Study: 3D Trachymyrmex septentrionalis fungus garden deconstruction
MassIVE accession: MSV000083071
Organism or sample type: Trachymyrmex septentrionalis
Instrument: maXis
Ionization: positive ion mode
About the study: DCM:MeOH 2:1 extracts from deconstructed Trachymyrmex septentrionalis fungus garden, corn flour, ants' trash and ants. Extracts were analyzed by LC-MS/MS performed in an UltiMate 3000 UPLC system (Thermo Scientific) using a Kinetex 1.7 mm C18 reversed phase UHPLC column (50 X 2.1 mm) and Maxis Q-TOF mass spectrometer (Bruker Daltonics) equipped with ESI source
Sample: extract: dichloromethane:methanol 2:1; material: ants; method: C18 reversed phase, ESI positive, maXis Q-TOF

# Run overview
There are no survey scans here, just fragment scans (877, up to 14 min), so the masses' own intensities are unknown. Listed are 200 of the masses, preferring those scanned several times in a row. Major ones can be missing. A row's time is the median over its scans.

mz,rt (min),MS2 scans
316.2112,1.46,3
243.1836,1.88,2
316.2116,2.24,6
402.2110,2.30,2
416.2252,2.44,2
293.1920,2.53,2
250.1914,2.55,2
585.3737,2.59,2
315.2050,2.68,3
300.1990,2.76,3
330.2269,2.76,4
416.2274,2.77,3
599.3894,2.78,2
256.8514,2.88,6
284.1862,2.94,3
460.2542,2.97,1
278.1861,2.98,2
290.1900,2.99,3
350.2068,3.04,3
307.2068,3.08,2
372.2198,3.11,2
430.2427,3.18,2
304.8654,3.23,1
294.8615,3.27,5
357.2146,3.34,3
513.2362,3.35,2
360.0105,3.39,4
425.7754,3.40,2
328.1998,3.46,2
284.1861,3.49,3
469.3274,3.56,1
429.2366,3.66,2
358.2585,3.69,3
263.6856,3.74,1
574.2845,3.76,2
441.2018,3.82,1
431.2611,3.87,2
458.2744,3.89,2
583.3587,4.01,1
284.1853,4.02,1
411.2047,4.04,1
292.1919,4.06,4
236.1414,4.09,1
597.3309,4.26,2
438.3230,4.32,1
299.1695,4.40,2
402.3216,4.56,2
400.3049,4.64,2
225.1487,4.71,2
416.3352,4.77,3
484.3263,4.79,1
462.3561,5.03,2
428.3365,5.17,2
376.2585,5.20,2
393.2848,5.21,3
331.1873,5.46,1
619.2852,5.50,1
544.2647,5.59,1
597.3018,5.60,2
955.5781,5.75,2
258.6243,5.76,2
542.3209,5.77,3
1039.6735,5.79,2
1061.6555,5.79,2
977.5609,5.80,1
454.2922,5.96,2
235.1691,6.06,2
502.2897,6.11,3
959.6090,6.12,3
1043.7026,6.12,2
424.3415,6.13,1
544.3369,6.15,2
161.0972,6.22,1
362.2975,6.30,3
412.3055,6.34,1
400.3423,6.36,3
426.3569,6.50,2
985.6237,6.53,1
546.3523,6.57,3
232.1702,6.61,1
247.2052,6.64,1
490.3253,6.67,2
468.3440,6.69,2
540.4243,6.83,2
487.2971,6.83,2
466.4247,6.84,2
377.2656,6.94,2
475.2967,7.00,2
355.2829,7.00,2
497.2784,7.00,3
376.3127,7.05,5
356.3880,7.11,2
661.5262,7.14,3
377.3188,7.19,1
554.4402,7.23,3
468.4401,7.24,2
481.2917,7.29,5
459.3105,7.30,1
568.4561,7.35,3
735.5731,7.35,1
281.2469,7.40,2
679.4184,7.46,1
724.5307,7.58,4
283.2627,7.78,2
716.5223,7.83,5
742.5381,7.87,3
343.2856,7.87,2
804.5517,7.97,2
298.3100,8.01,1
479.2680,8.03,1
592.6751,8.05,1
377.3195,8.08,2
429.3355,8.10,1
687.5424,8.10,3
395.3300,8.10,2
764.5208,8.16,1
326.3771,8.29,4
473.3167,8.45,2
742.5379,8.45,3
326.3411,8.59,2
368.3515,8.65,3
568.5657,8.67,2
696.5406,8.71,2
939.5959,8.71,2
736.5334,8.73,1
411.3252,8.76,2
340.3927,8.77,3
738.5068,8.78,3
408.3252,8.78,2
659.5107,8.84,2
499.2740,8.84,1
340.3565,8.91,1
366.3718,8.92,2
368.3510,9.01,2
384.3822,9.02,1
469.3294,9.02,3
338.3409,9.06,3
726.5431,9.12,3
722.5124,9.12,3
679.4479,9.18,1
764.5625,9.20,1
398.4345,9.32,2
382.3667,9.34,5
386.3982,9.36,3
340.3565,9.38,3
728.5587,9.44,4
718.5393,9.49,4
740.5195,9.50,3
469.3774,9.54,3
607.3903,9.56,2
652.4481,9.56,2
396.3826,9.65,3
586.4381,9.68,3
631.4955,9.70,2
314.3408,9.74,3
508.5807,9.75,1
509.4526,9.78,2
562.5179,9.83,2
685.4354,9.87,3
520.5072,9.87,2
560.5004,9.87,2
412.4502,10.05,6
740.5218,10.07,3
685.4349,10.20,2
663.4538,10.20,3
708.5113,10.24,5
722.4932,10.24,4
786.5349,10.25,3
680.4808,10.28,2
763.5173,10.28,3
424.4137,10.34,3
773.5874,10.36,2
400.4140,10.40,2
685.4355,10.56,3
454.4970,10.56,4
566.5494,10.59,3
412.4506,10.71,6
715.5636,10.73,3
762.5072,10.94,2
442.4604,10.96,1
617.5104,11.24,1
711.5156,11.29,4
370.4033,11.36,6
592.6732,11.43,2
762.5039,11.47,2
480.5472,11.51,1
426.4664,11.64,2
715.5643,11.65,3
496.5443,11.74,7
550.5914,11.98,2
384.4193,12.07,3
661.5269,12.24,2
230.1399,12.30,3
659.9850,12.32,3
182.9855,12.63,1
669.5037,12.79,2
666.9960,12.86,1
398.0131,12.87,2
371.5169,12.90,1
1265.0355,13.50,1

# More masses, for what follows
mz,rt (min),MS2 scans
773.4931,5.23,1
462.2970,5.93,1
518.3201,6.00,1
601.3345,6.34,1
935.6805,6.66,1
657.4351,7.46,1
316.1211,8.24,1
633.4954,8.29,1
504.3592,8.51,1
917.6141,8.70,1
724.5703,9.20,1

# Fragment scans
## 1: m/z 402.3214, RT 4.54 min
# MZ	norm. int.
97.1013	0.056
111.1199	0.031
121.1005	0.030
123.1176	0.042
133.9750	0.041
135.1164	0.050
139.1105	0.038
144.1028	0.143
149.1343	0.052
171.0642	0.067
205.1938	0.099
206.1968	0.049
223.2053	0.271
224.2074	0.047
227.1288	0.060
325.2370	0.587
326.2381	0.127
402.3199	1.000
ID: Likely the lipid CAR 15:0;O (C22H43NO5, [M+H]+).
Assigned peaks:
  97.1013 = C7H13+
  121.1005 = C9H13+
  123.1176 = C9H15+
  135.1164 = C10H15+
  144.1028 = C7H14NO2+
  223.2053 = C15H27O+
  325.2370 = C19H33O4+
  402.3199 = C22H44NO5+ precursor

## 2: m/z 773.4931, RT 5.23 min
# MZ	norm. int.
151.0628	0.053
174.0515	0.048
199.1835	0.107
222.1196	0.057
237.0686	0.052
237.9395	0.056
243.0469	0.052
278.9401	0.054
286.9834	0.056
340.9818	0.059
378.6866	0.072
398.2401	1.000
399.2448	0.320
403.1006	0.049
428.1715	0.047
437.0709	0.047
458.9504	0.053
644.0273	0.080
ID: Tentatively CC(C)(C)C(=O)Nc1cc(NC(=O)C(C)(C)C)cc(NC(=O)C(C)(C)C)c1 (C21H33N3O3, [2M+Na]+). Class: Benzene and substituted derivatives. Another ion of the same compound would help confirm this.
Assigned peaks:
  174.0515 = C5H8N3O4+
  222.1196 = C6H16N5O4+
  243.0469 = C6H7N6O5+
  403.1006 = C19H16N4NaO5+

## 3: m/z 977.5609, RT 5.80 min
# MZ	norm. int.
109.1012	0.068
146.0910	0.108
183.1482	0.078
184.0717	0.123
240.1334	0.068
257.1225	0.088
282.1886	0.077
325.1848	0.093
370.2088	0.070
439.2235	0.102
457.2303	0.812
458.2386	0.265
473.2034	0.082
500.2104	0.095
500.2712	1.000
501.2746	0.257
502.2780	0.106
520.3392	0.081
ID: A weak lead: LPE 18:2, C23H44NO7P, [2M+Na]+. Another ion of the same compound would help confirm this.
Assigned peaks:
  109.1012 = C8H13+
  370.2088 = C15H32NO9+

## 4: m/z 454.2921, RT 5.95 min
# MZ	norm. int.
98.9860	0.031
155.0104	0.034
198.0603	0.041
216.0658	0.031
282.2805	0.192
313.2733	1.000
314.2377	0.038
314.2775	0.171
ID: Level 3: LPE 16:0 | C21H44NO7P | [M+H]+.
Assigned peaks:
  282.2805 = C18H36NO+
  313.2733 = C19H37O3+

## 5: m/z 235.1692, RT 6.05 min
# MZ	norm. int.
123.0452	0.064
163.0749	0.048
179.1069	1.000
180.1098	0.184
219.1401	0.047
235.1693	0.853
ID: C15H22O2, seen as [M+H]+; assigned to 3,5-Ditert-butyl-4-hydroxybenzaldehyde, CC(C)(C)c1cc(C=O)cc(C(C)(C)C)c1O.
Assigned peaks:
  163.0749 = C10H11O2+
  179.1069 = C11H15O2+ (piece *c1cc(C=O)cc(C(C)(C)C)c1O)
  235.1693 = C15H23O2+ precursor
Possible structures for C15H22O2 [M+H]+ (probability):
  3,5-Ditert-butyl-4-hydroxybenzaldehyde, CC(C)(C)c1cc(C=O)cc(C(C)(C)C)c1O 0.91
  3,5-Di-tert-butylsalicylaldehyde, CC(C)(C)c1cc(C=O)c(O)c(C(C)(C)C)c1 0.05
  something else 0.04

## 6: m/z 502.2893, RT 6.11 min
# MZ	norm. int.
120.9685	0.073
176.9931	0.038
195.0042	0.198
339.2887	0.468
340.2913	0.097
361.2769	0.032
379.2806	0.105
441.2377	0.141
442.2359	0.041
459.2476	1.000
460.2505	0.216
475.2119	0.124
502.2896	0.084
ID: C23H46NO7P, seen as [M+Na]+: LPE 18:1. Belongs to lysophosphatidylethanolamine.
Assigned peaks:
  120.9685 = C2H2O4P+
  176.9931 = C3H7NaO5P+
  379.2806 = C21H40NaO4+
  441.2377 = C21H39NaO6P+
  459.2476 = C21H41NaO7P+
  502.2896 = C23H46NNaO7P+ precursor

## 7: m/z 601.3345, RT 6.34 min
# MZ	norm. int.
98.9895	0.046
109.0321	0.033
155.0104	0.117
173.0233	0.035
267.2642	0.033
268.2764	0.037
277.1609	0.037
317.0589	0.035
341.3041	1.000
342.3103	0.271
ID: Likely the lipid LPI 18:0 (C27H53O12P, [M+H]+).
Assigned peaks:
  155.0104 = C3H8O5P+
  341.3041 = C21H41O3+

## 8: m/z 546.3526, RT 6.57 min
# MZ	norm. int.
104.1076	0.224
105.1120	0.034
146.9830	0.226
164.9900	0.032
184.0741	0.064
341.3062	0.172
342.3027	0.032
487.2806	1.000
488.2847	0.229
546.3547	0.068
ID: Tentative: LPC 18:0 (C26H54NO7P, [M+Na]+). The spectrum gives chain length, not branching or attachment site. (lysophosphatidylcholine).
Assigned peaks:
  104.1076 = C5H14NO+
  341.3062 = C21H41O3+
  487.2806 = C23H45NaO7P+
  546.3547 = C26H54NNaO7P+ precursor

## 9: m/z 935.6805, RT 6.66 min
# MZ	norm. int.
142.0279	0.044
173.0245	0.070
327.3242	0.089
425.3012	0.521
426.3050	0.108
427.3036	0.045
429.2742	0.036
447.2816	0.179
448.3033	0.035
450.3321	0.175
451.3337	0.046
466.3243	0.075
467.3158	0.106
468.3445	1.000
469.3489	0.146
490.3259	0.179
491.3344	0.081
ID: Likely the lipid LPE O-18:0 (C23H50NO6P, [2M+H]+). Another ion of the same compound would help confirm this.
Assigned peaks:
  173.0245 = C2H11N2O3P2+
  468.3445 = C23H51NO6P+

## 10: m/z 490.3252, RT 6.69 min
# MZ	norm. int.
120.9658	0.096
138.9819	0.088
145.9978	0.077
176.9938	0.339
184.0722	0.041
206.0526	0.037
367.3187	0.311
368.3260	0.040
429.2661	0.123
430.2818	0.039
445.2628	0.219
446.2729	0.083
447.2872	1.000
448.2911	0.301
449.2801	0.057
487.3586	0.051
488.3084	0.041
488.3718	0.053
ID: Appears at about the same time as scan 9, and the two masses fit one molecule, C23H50NO6P, as [2M+H]+ there and [M+Na]+ here. A weak lead: LPE O-18:0, C23H50NO6P, [M+Na]+. This scan alone may not settle the call.
Assigned peaks:
  145.9978 = C2H6NNaO3P+
  367.3187 = C21H44NaO3+
  447.2872 = C21H45NaO6P+

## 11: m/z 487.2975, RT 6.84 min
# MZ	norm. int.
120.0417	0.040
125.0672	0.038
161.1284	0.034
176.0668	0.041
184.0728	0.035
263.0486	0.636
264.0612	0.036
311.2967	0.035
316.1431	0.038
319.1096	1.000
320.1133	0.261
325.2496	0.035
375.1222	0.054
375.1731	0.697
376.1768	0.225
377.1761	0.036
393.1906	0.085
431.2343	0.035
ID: Tentatively CC(C)(C)c1cc2c(c(C(C)(C)C)c1)OP(=O)(O)Oc1c(cc(C(C)(C)C)cc1C(C)(C)C)C2 (C29H43O4P, [M+H]+).
Assigned peaks:
  319.1096 = C17H20O4P+
  375.1731 = C21H28O4P+
Possible structures for C29H43O4P [M+H]+ (probability):
  CC(C)(C)c1cc2c(c(C(C)(C)C)c1)OP(=O)(O)Oc1c(cc(C(C)(C)C)cc1C(C)(C)C)C2 0.56
  something else 0.44

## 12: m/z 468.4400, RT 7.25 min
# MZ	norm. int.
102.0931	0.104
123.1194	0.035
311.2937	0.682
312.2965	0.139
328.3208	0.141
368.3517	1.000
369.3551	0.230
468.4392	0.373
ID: Tentatively CCCCCCCCCCCCCCCCCC(=O)OCCN1C(C)(C)CC(O)CC1(C)C or a related isomer (C29H57NO3, [M+H]+). Class: Fatty Acyls.
Assigned peaks:
  311.2937 = C20H39O2+
  328.3208 = C20H42NO2+
  368.3517 = C23H46NO2+
  468.4392 = C29H58NO3+ precursor

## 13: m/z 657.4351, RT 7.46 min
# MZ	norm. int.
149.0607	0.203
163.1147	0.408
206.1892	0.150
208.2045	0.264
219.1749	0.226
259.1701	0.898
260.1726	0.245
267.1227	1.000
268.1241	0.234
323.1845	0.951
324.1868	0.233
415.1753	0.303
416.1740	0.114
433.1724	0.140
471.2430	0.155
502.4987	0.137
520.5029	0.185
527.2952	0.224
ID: Tentatively CC(C)(C)c1cc(CCC(=O)OCC(CO)(CO)COC(=O)CCc2cc(C(C)(C)C)c(O)c(C(C)(C)C)c2)cc(C(C)(C)C)c1O (C39H60O8, [M+H]+). Class: Benzene and substituted derivatives.
Assigned peaks:
  149.0607 = C9H9O2+
  219.1749 = C15H23O+
  259.1701 = C17H23O2+
  267.1227 = C14H19O5+
  323.1845 = C18H27O5+
  415.1753 = C23H27O7+
Possible structures for C39H60O8 [M+H]+ (probability):
  CC(C)(C)c1cc(CCC(=O)OCC(CO)(CO)COC(=O)CCc2cc(C(C)(C)C)c(O)c(C(C)(C)C)c2)cc(C(C)(C)C)c1O 0.60
  CC(C)(C)c1cc(CCC(=O)OCC(C)(COC(=O)CCc2cc(C(C)(C)C)c(O)c(C(C)(C)C)c2)C(O)O)cc(C(C)(C)C)c1O 0.07
  something else 0.33

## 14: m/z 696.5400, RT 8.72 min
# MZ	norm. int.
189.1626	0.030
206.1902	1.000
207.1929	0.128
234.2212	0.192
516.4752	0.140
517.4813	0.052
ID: A weak lead: HexCer 34:3;O2, C40H73NO8, [M+H]+.
Assigned peaks:
  206.1902 = C14H24N+
  234.2212 = C16H28N+

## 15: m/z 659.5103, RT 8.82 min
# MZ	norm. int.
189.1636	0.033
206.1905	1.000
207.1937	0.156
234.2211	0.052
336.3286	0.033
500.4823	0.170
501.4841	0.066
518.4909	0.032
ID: Likely the lipid PE-Cer 34:2;O2 (C36H71N2O6P, [M+H]+).
Assigned peaks:
  206.1905 = C14H24N+
  234.2211 = C16H28N+
  500.4823 = C34H62NO+

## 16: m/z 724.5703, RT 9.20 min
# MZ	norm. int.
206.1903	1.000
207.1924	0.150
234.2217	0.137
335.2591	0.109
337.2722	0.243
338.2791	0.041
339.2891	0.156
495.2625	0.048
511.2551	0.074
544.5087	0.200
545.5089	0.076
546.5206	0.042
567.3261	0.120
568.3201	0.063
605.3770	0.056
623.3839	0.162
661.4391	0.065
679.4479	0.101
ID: A weak lead: HexCer 36:3;O2, C42H77NO8, [M+H]+.
Assigned peaks:
  206.1903 = C14H24N+
  234.2217 = C16H28N+
  335.2591 = C21H35O3+
  337.2722 = C21H37O3+
  339.2891 = C21H39O3+
  544.5087 = C36H66NO2+
  545.5089 = C40H65+

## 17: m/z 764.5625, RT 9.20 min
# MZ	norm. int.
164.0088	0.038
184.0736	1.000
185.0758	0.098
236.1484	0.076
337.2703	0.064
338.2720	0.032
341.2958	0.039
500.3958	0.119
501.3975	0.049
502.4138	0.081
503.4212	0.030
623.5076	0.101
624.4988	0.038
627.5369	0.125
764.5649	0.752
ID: [M+H]+ of PC O-36:6, C44H78NO7P (rule-based lipid annotation). Sum composition; the individual chains are not resolved.
Assigned peaks:
  184.0736 = C5H15NO4P+
  623.5076 = C37H70NO4P+•
  627.5369 = C41H71O4+
  764.5649 = C44H79NO7P+ precursor

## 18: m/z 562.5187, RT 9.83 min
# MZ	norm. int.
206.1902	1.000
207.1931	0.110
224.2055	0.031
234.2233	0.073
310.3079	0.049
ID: A weak lead: Cer 36:3;O2, C36H67NO3, [M+H]+.
Assigned peaks:
  206.1902 = C14H24N+

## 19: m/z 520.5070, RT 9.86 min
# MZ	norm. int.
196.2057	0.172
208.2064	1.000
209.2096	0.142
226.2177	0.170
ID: Likely the lipid Cer 34:1;O2 (C34H67NO3, [M+H-H2O]+).
Assigned peaks:
  196.2057 = C13H26N+
  208.2064 = C14H26N+
  226.2177 = C14H28NO+

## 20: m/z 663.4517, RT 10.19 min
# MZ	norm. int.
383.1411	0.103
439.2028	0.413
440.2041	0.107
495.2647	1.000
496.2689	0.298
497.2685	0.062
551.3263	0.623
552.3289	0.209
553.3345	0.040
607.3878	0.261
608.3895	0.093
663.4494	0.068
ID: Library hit: Tris(2,4-di-tert-butylphenyl)phosphate; C42H63O4P; [M+H]+; CC(C)(C)c1ccc(OP(=O)(Oc2ccc(C(C)(C)C)cc2C(C)(C)C)Oc2ccc(C(C)(C)C)cc2C(C)(C)C)c(C(C)(C)C)c1. Class: Organic phosphoric acids and derivatives.
Assigned peaks:
  383.1411 = C22H24O4P+
  439.2028 = C26H32O4P+
  495.2647 = C30H40O4P+
  551.3263 = C34H48O4P+
  663.4494 = C42H64O4P+ precursor

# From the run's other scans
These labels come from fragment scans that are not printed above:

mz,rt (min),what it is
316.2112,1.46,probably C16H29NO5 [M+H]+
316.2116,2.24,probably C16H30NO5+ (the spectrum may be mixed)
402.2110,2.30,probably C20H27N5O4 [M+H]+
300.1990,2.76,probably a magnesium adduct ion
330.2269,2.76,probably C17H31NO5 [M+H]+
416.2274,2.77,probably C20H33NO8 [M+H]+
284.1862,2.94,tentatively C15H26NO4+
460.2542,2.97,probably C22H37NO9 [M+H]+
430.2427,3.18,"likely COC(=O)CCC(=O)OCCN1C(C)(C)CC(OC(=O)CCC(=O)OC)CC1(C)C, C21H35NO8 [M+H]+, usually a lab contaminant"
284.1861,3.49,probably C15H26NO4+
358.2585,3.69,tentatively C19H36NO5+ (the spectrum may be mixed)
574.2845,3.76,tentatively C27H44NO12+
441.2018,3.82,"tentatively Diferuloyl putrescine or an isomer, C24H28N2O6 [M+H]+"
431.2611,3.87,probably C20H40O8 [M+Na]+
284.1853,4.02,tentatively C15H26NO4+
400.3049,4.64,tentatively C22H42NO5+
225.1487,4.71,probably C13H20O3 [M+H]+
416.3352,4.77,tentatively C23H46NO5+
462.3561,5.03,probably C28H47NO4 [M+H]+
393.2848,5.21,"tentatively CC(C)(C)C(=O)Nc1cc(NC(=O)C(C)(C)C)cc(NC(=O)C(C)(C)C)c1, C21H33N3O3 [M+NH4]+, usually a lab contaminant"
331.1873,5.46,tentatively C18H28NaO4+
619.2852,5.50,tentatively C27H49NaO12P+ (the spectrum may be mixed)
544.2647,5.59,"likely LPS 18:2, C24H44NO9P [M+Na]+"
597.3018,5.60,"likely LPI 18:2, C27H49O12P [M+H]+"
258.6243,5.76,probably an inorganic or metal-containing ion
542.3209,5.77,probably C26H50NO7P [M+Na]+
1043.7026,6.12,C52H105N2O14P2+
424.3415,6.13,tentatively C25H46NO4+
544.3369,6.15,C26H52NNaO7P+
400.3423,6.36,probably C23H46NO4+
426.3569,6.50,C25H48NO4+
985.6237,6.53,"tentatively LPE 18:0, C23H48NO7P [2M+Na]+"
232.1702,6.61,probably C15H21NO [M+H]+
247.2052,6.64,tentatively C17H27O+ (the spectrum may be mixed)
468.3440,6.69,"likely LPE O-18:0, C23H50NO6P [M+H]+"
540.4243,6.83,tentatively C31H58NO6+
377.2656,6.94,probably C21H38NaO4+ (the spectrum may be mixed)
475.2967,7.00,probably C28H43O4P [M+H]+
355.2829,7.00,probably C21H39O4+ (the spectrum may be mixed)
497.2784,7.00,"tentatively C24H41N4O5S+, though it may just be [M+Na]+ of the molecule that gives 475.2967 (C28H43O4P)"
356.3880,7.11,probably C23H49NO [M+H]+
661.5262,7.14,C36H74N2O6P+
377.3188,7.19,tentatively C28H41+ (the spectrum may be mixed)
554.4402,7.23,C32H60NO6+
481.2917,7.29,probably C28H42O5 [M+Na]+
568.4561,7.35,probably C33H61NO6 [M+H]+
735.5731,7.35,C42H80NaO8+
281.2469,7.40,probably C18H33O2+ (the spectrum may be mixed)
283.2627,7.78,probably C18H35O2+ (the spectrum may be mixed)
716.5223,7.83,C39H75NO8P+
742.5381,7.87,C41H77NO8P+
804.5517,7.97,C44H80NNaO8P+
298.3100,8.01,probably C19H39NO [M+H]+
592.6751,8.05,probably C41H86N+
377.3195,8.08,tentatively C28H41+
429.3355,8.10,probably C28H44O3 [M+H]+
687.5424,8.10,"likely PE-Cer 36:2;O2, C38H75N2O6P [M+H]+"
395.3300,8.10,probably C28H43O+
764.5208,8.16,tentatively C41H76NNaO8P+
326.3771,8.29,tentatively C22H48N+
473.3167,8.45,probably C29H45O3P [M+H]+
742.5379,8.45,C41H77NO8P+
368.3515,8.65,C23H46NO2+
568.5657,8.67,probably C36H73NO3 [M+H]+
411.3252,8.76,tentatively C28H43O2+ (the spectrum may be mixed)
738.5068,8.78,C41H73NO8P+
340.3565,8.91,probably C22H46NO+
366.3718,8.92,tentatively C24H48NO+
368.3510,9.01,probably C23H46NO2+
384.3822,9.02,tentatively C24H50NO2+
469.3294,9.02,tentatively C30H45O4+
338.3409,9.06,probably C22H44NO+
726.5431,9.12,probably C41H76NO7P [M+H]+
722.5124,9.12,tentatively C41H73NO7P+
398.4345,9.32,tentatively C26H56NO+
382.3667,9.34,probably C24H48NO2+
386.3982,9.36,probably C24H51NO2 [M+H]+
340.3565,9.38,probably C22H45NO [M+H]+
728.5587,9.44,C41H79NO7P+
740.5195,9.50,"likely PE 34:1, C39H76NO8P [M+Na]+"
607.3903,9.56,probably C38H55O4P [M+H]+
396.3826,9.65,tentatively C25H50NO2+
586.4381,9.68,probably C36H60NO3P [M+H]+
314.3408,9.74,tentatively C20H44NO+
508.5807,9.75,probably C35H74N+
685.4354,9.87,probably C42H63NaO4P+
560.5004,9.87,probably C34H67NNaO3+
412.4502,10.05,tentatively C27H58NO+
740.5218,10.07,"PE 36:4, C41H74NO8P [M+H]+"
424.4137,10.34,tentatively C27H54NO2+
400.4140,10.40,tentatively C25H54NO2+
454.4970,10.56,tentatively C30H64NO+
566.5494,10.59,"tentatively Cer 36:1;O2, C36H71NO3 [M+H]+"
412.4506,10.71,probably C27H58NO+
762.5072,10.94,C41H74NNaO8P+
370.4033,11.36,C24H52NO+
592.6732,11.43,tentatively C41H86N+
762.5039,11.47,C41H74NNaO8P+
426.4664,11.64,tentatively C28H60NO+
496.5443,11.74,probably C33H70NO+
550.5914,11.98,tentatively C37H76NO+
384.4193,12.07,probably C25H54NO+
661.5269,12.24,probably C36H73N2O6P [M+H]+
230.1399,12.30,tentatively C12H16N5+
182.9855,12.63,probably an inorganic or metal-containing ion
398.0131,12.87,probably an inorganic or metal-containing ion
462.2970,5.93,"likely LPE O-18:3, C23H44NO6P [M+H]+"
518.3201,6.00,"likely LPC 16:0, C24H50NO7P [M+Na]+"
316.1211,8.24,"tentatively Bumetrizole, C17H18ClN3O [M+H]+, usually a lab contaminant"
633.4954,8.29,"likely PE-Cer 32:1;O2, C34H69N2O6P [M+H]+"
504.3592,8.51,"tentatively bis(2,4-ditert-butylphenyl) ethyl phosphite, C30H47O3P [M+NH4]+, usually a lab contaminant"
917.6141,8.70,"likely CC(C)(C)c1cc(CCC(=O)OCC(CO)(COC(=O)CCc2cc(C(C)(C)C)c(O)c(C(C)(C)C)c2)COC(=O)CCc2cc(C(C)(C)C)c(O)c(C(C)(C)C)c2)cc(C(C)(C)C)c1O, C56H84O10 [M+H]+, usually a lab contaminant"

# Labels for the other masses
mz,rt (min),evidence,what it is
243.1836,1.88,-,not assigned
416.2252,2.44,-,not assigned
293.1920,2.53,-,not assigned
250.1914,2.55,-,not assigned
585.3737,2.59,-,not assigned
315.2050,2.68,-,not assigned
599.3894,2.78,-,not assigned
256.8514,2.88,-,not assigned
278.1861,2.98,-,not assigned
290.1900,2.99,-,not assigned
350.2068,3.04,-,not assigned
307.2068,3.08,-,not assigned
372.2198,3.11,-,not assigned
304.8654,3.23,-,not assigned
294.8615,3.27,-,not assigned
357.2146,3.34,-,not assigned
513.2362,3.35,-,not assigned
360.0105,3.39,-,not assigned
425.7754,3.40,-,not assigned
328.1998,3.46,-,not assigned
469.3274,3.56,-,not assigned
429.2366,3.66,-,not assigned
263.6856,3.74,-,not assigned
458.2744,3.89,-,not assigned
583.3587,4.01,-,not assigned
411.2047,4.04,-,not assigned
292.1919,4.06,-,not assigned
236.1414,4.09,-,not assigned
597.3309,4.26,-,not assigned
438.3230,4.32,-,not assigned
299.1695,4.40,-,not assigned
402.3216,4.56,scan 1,"likely CAR 15:0;O, C22H43NO5 [M+H]+"
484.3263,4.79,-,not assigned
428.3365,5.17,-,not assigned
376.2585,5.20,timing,"probably [M+H]+ of the molecule that gives 393.2848 (C21H33N3O3), usually a lab contaminant"
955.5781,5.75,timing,probably [2M+H]+ of the molecule that gives 977.5609 (tentatively LPE 18:2)
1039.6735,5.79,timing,probably [2M+H]+ of the molecule that gives 542.3209 (C26H50NO7P)
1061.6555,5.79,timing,probably [2M+Na]+ of the molecule that gives 542.3209 (C26H50NO7P)
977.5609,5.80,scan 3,"tentatively LPE 18:2, C23H44NO7P [2M+Na]+"
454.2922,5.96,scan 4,"LPE 16:0, C21H44NO7P [M+H]+"
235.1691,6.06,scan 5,"3,5-Ditert-butyl-4-hydroxybenzaldehyde, C15H22O2 [M+H]+, usually a lab contaminant"
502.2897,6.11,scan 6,"putatively LPE 18:1, C23H46NO7P [M+Na]+"
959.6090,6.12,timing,probably [2M+H]+ of the molecule that gives 502.2897 (putatively LPE 18:1)
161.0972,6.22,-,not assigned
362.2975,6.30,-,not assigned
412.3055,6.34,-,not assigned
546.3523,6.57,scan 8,"tentatively LPC 18:0 or an isomer, C26H54NO7P [M+Na]+"
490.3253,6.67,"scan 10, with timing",probably [M+Na]+ of the molecule that gives 468.3440 (likely LPE O-18:0)
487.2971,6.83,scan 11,"tentatively CC(C)(C)c1cc2c(c(C(C)(C)C)c1)OP(=O)(O)Oc1c(cc(C(C)(C)C)cc1C(C)(C)C)C2, C29H43O4P [M+H]+, usually a lab contaminant"
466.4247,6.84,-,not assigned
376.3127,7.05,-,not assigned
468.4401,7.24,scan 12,"tentatively CCCCCCCCCCCCCCCCCC(=O)OCCN1C(C)(C)CC(O)CC1(C)C or an isomer, C29H57NO3 [M+H]+, usually a lab contaminant"
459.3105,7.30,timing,probably [M+H]+ of the molecule that gives 481.2917 (C28H42O5)
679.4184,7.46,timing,"probably [M+Na]+ of the molecule that gives 657.4351 (C39H60O8), usually a lab contaminant"
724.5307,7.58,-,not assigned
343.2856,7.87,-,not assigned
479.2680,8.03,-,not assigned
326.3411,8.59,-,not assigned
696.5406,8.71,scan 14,"tentatively HexCer 34:3;O2, C40H73NO8 [M+H]+"
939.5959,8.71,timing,"probably [M+Na]+ of the molecule that gives 917.6141 (C56H84O10), usually a lab contaminant"
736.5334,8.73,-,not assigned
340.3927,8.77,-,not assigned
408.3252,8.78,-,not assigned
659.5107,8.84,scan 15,"likely PE-Cer 34:2;O2, C36H71N2O6P [M+H]+"
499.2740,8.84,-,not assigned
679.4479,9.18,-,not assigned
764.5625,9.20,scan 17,"PC O-36:6, C44H78NO7P [M+H]+"
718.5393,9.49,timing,probably [M+H]+ of the molecule that gives 740.5195 (likely PE 34:1)
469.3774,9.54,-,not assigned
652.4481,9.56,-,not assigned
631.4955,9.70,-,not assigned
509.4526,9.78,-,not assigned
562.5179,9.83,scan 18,"tentatively Cer 36:3;O2, C36H67NO3 [M+H]+"
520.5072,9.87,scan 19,"likely Cer 34:1;O2, C34H67NO3 [M+H-H2O]+"
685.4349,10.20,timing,"probably [M+Na]+ of the molecule that gives 663.4538 (putatively Tris(2,4-di-tert-butylphenyl)phosphate), usually a lab contaminant"
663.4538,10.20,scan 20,"putatively Tris(2,4-di-tert-butylphenyl)phosphate, C42H63O4P [M+H]+, usually a lab contaminant"
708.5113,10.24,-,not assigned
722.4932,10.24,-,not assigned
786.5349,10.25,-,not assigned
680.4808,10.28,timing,"probably [M+NH4]+ of the molecule that gives 663.4538 (putatively Tris(2,4-di-tert-butylphenyl)phosphate), usually a lab contaminant"
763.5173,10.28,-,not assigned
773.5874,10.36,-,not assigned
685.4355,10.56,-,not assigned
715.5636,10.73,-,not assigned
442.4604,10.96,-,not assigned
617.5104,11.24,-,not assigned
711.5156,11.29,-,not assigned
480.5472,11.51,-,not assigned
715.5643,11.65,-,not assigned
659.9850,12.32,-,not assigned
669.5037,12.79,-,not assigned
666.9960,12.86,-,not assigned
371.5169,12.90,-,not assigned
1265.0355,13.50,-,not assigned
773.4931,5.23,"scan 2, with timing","probably [2M+Na]+ of the molecule that gives 393.2848 (C21H33N3O3), usually a lab contaminant"
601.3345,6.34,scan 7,"likely LPI 18:0, C27H53O12P [M+H]+"
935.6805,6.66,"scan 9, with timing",probably [2M+H]+ of the molecule that gives 468.3440 (likely LPE O-18:0)
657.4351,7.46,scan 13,"tentatively CC(C)(C)c1cc(CCC(=O)OCC(CO)(CO)COC(=O)CCc2cc(C(C)(C)C)c(O)c(C(C)(C)C)c2)cc(C(C)(C)C)c1O, C39H60O8 [M+H]+, usually a lab contaminant"
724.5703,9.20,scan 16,"tentatively HexCer 36:3;O2, C42H77NO8 [M+H]+"

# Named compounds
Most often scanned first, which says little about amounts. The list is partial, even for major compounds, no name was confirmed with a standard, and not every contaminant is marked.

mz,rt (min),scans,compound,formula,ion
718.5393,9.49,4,likely PE 34:1,C39H76NO8P,probably [M+H]+
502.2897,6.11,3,putatively LPE 18:1,C23H46NO7P,[M+Na]+
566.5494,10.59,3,tentatively Cer 36:1;O2,C36H71NO3,[M+H]+
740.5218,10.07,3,PE 36:4,C41H74NO8P,[M+H]+
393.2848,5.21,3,"tentatively CC(C)(C)C(=O)Nc1cc(NC(=O)C(C)(C)C)cc(NC(=O)C(C)(C)C)c1, usually a lab contaminant",C21H33N3O3,[M+NH4]+
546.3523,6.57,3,tentatively LPC 18:0 or an isomer,C26H54NO7P,[M+Na]+
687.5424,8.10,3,likely PE-Cer 36:2;O2,C38H75N2O6P,[M+H]+
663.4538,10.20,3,"putatively Tris(2,4-di-tert-butylphenyl)phosphate, usually a lab contaminant",C42H63O4P,[M+H]+
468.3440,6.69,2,likely LPE O-18:0,C23H50NO6P,[M+H]+
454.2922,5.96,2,LPE 16:0,C21H44NO7P,[M+H]+
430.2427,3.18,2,"likely COC(=O)CCC(=O)OCCN1C(C)(C)CC(OC(=O)CCC(=O)OC)CC1(C)C, usually a lab contaminant",C21H35NO8,[M+H]+
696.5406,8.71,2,tentatively HexCer 34:3;O2,C40H73NO8,[M+H]+
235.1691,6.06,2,"3,5-Ditert-butyl-4-hydroxybenzaldehyde, usually a lab contaminant",C15H22O2,[M+H]+
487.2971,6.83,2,"tentatively CC(C)(C)c1cc2c(c(C(C)(C)C)c1)OP(=O)(O)Oc1c(cc(C(C)(C)C)cc1C(C)(C)C)C2, usually a lab contaminant",C29H43O4P,[M+H]+
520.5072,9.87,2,likely Cer 34:1;O2,C34H67NO3,[M+H-H2O]+
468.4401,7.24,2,"tentatively CCCCCCCCCCCCCCCCCC(=O)OCCN1C(C)(C)CC(O)CC1(C)C or an isomer, usually a lab contaminant",C29H57NO3,[M+H]+
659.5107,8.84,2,likely PE-Cer 34:2;O2,C36H71N2O6P,[M+H]+
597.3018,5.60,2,likely LPI 18:2,C27H49O12P,[M+H]+
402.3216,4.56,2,likely CAR 15:0;O,C22H43NO5,[M+H]+
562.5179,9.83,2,tentatively Cer 36:3;O2,C36H67NO3,[M+H]+
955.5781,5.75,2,tentatively LPE 18:2,C23H44NO7P,probably [2M+H]+
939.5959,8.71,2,"likely CC(C)(C)c1cc(CCC(=O)OCC(CO)(COC(=O)CCc2cc(C(C)(C)C)c(O)c(C(C)(C)C)c2)COC(=O)CCc2cc(C(C)(C)C)c(O)c(C(C)(C)C)c2)cc(C(C)(C)C)c1O, usually a lab contaminant",C56H84O10,probably [M+Na]+
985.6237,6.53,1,tentatively LPE 18:0,C23H48NO7P,[2M+Na]+
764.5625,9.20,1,PC O-36:6,C44H78NO7P,[M+H]+
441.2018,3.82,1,tentatively Diferuloyl putrescine or an isomer,C24H28N2O6,[M+H]+
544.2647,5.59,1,likely LPS 18:2,C24H44NO9P,[M+Na]+
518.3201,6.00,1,likely LPC 16:0,C24H50NO7P,[M+Na]+
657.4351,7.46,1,"tentatively CC(C)(C)c1cc(CCC(=O)OCC(CO)(CO)COC(=O)CCc2cc(C(C)(C)C)c(O)c(C(C)(C)C)c2)cc(C(C)(C)C)c1O, usually a lab contaminant",C39H60O8,[M+H]+
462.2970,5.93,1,likely LPE O-18:3,C23H44NO6P,[M+H]+
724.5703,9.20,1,tentatively HexCer 36:3;O2,C42H77NO8,[M+H]+
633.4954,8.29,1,likely PE-Cer 32:1;O2,C34H69N2O6P,[M+H]+
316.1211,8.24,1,"tentatively Bumetrizole, usually a lab contaminant",C17H18ClN3O,[M+H]+
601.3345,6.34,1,likely LPI 18:0,C27H53O12P,[M+H]+
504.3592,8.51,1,"tentatively bis(2,4-ditert-butylphenyl) ethyl phosphite, usually a lab contaminant",C30H47O3P,[M+NH4]+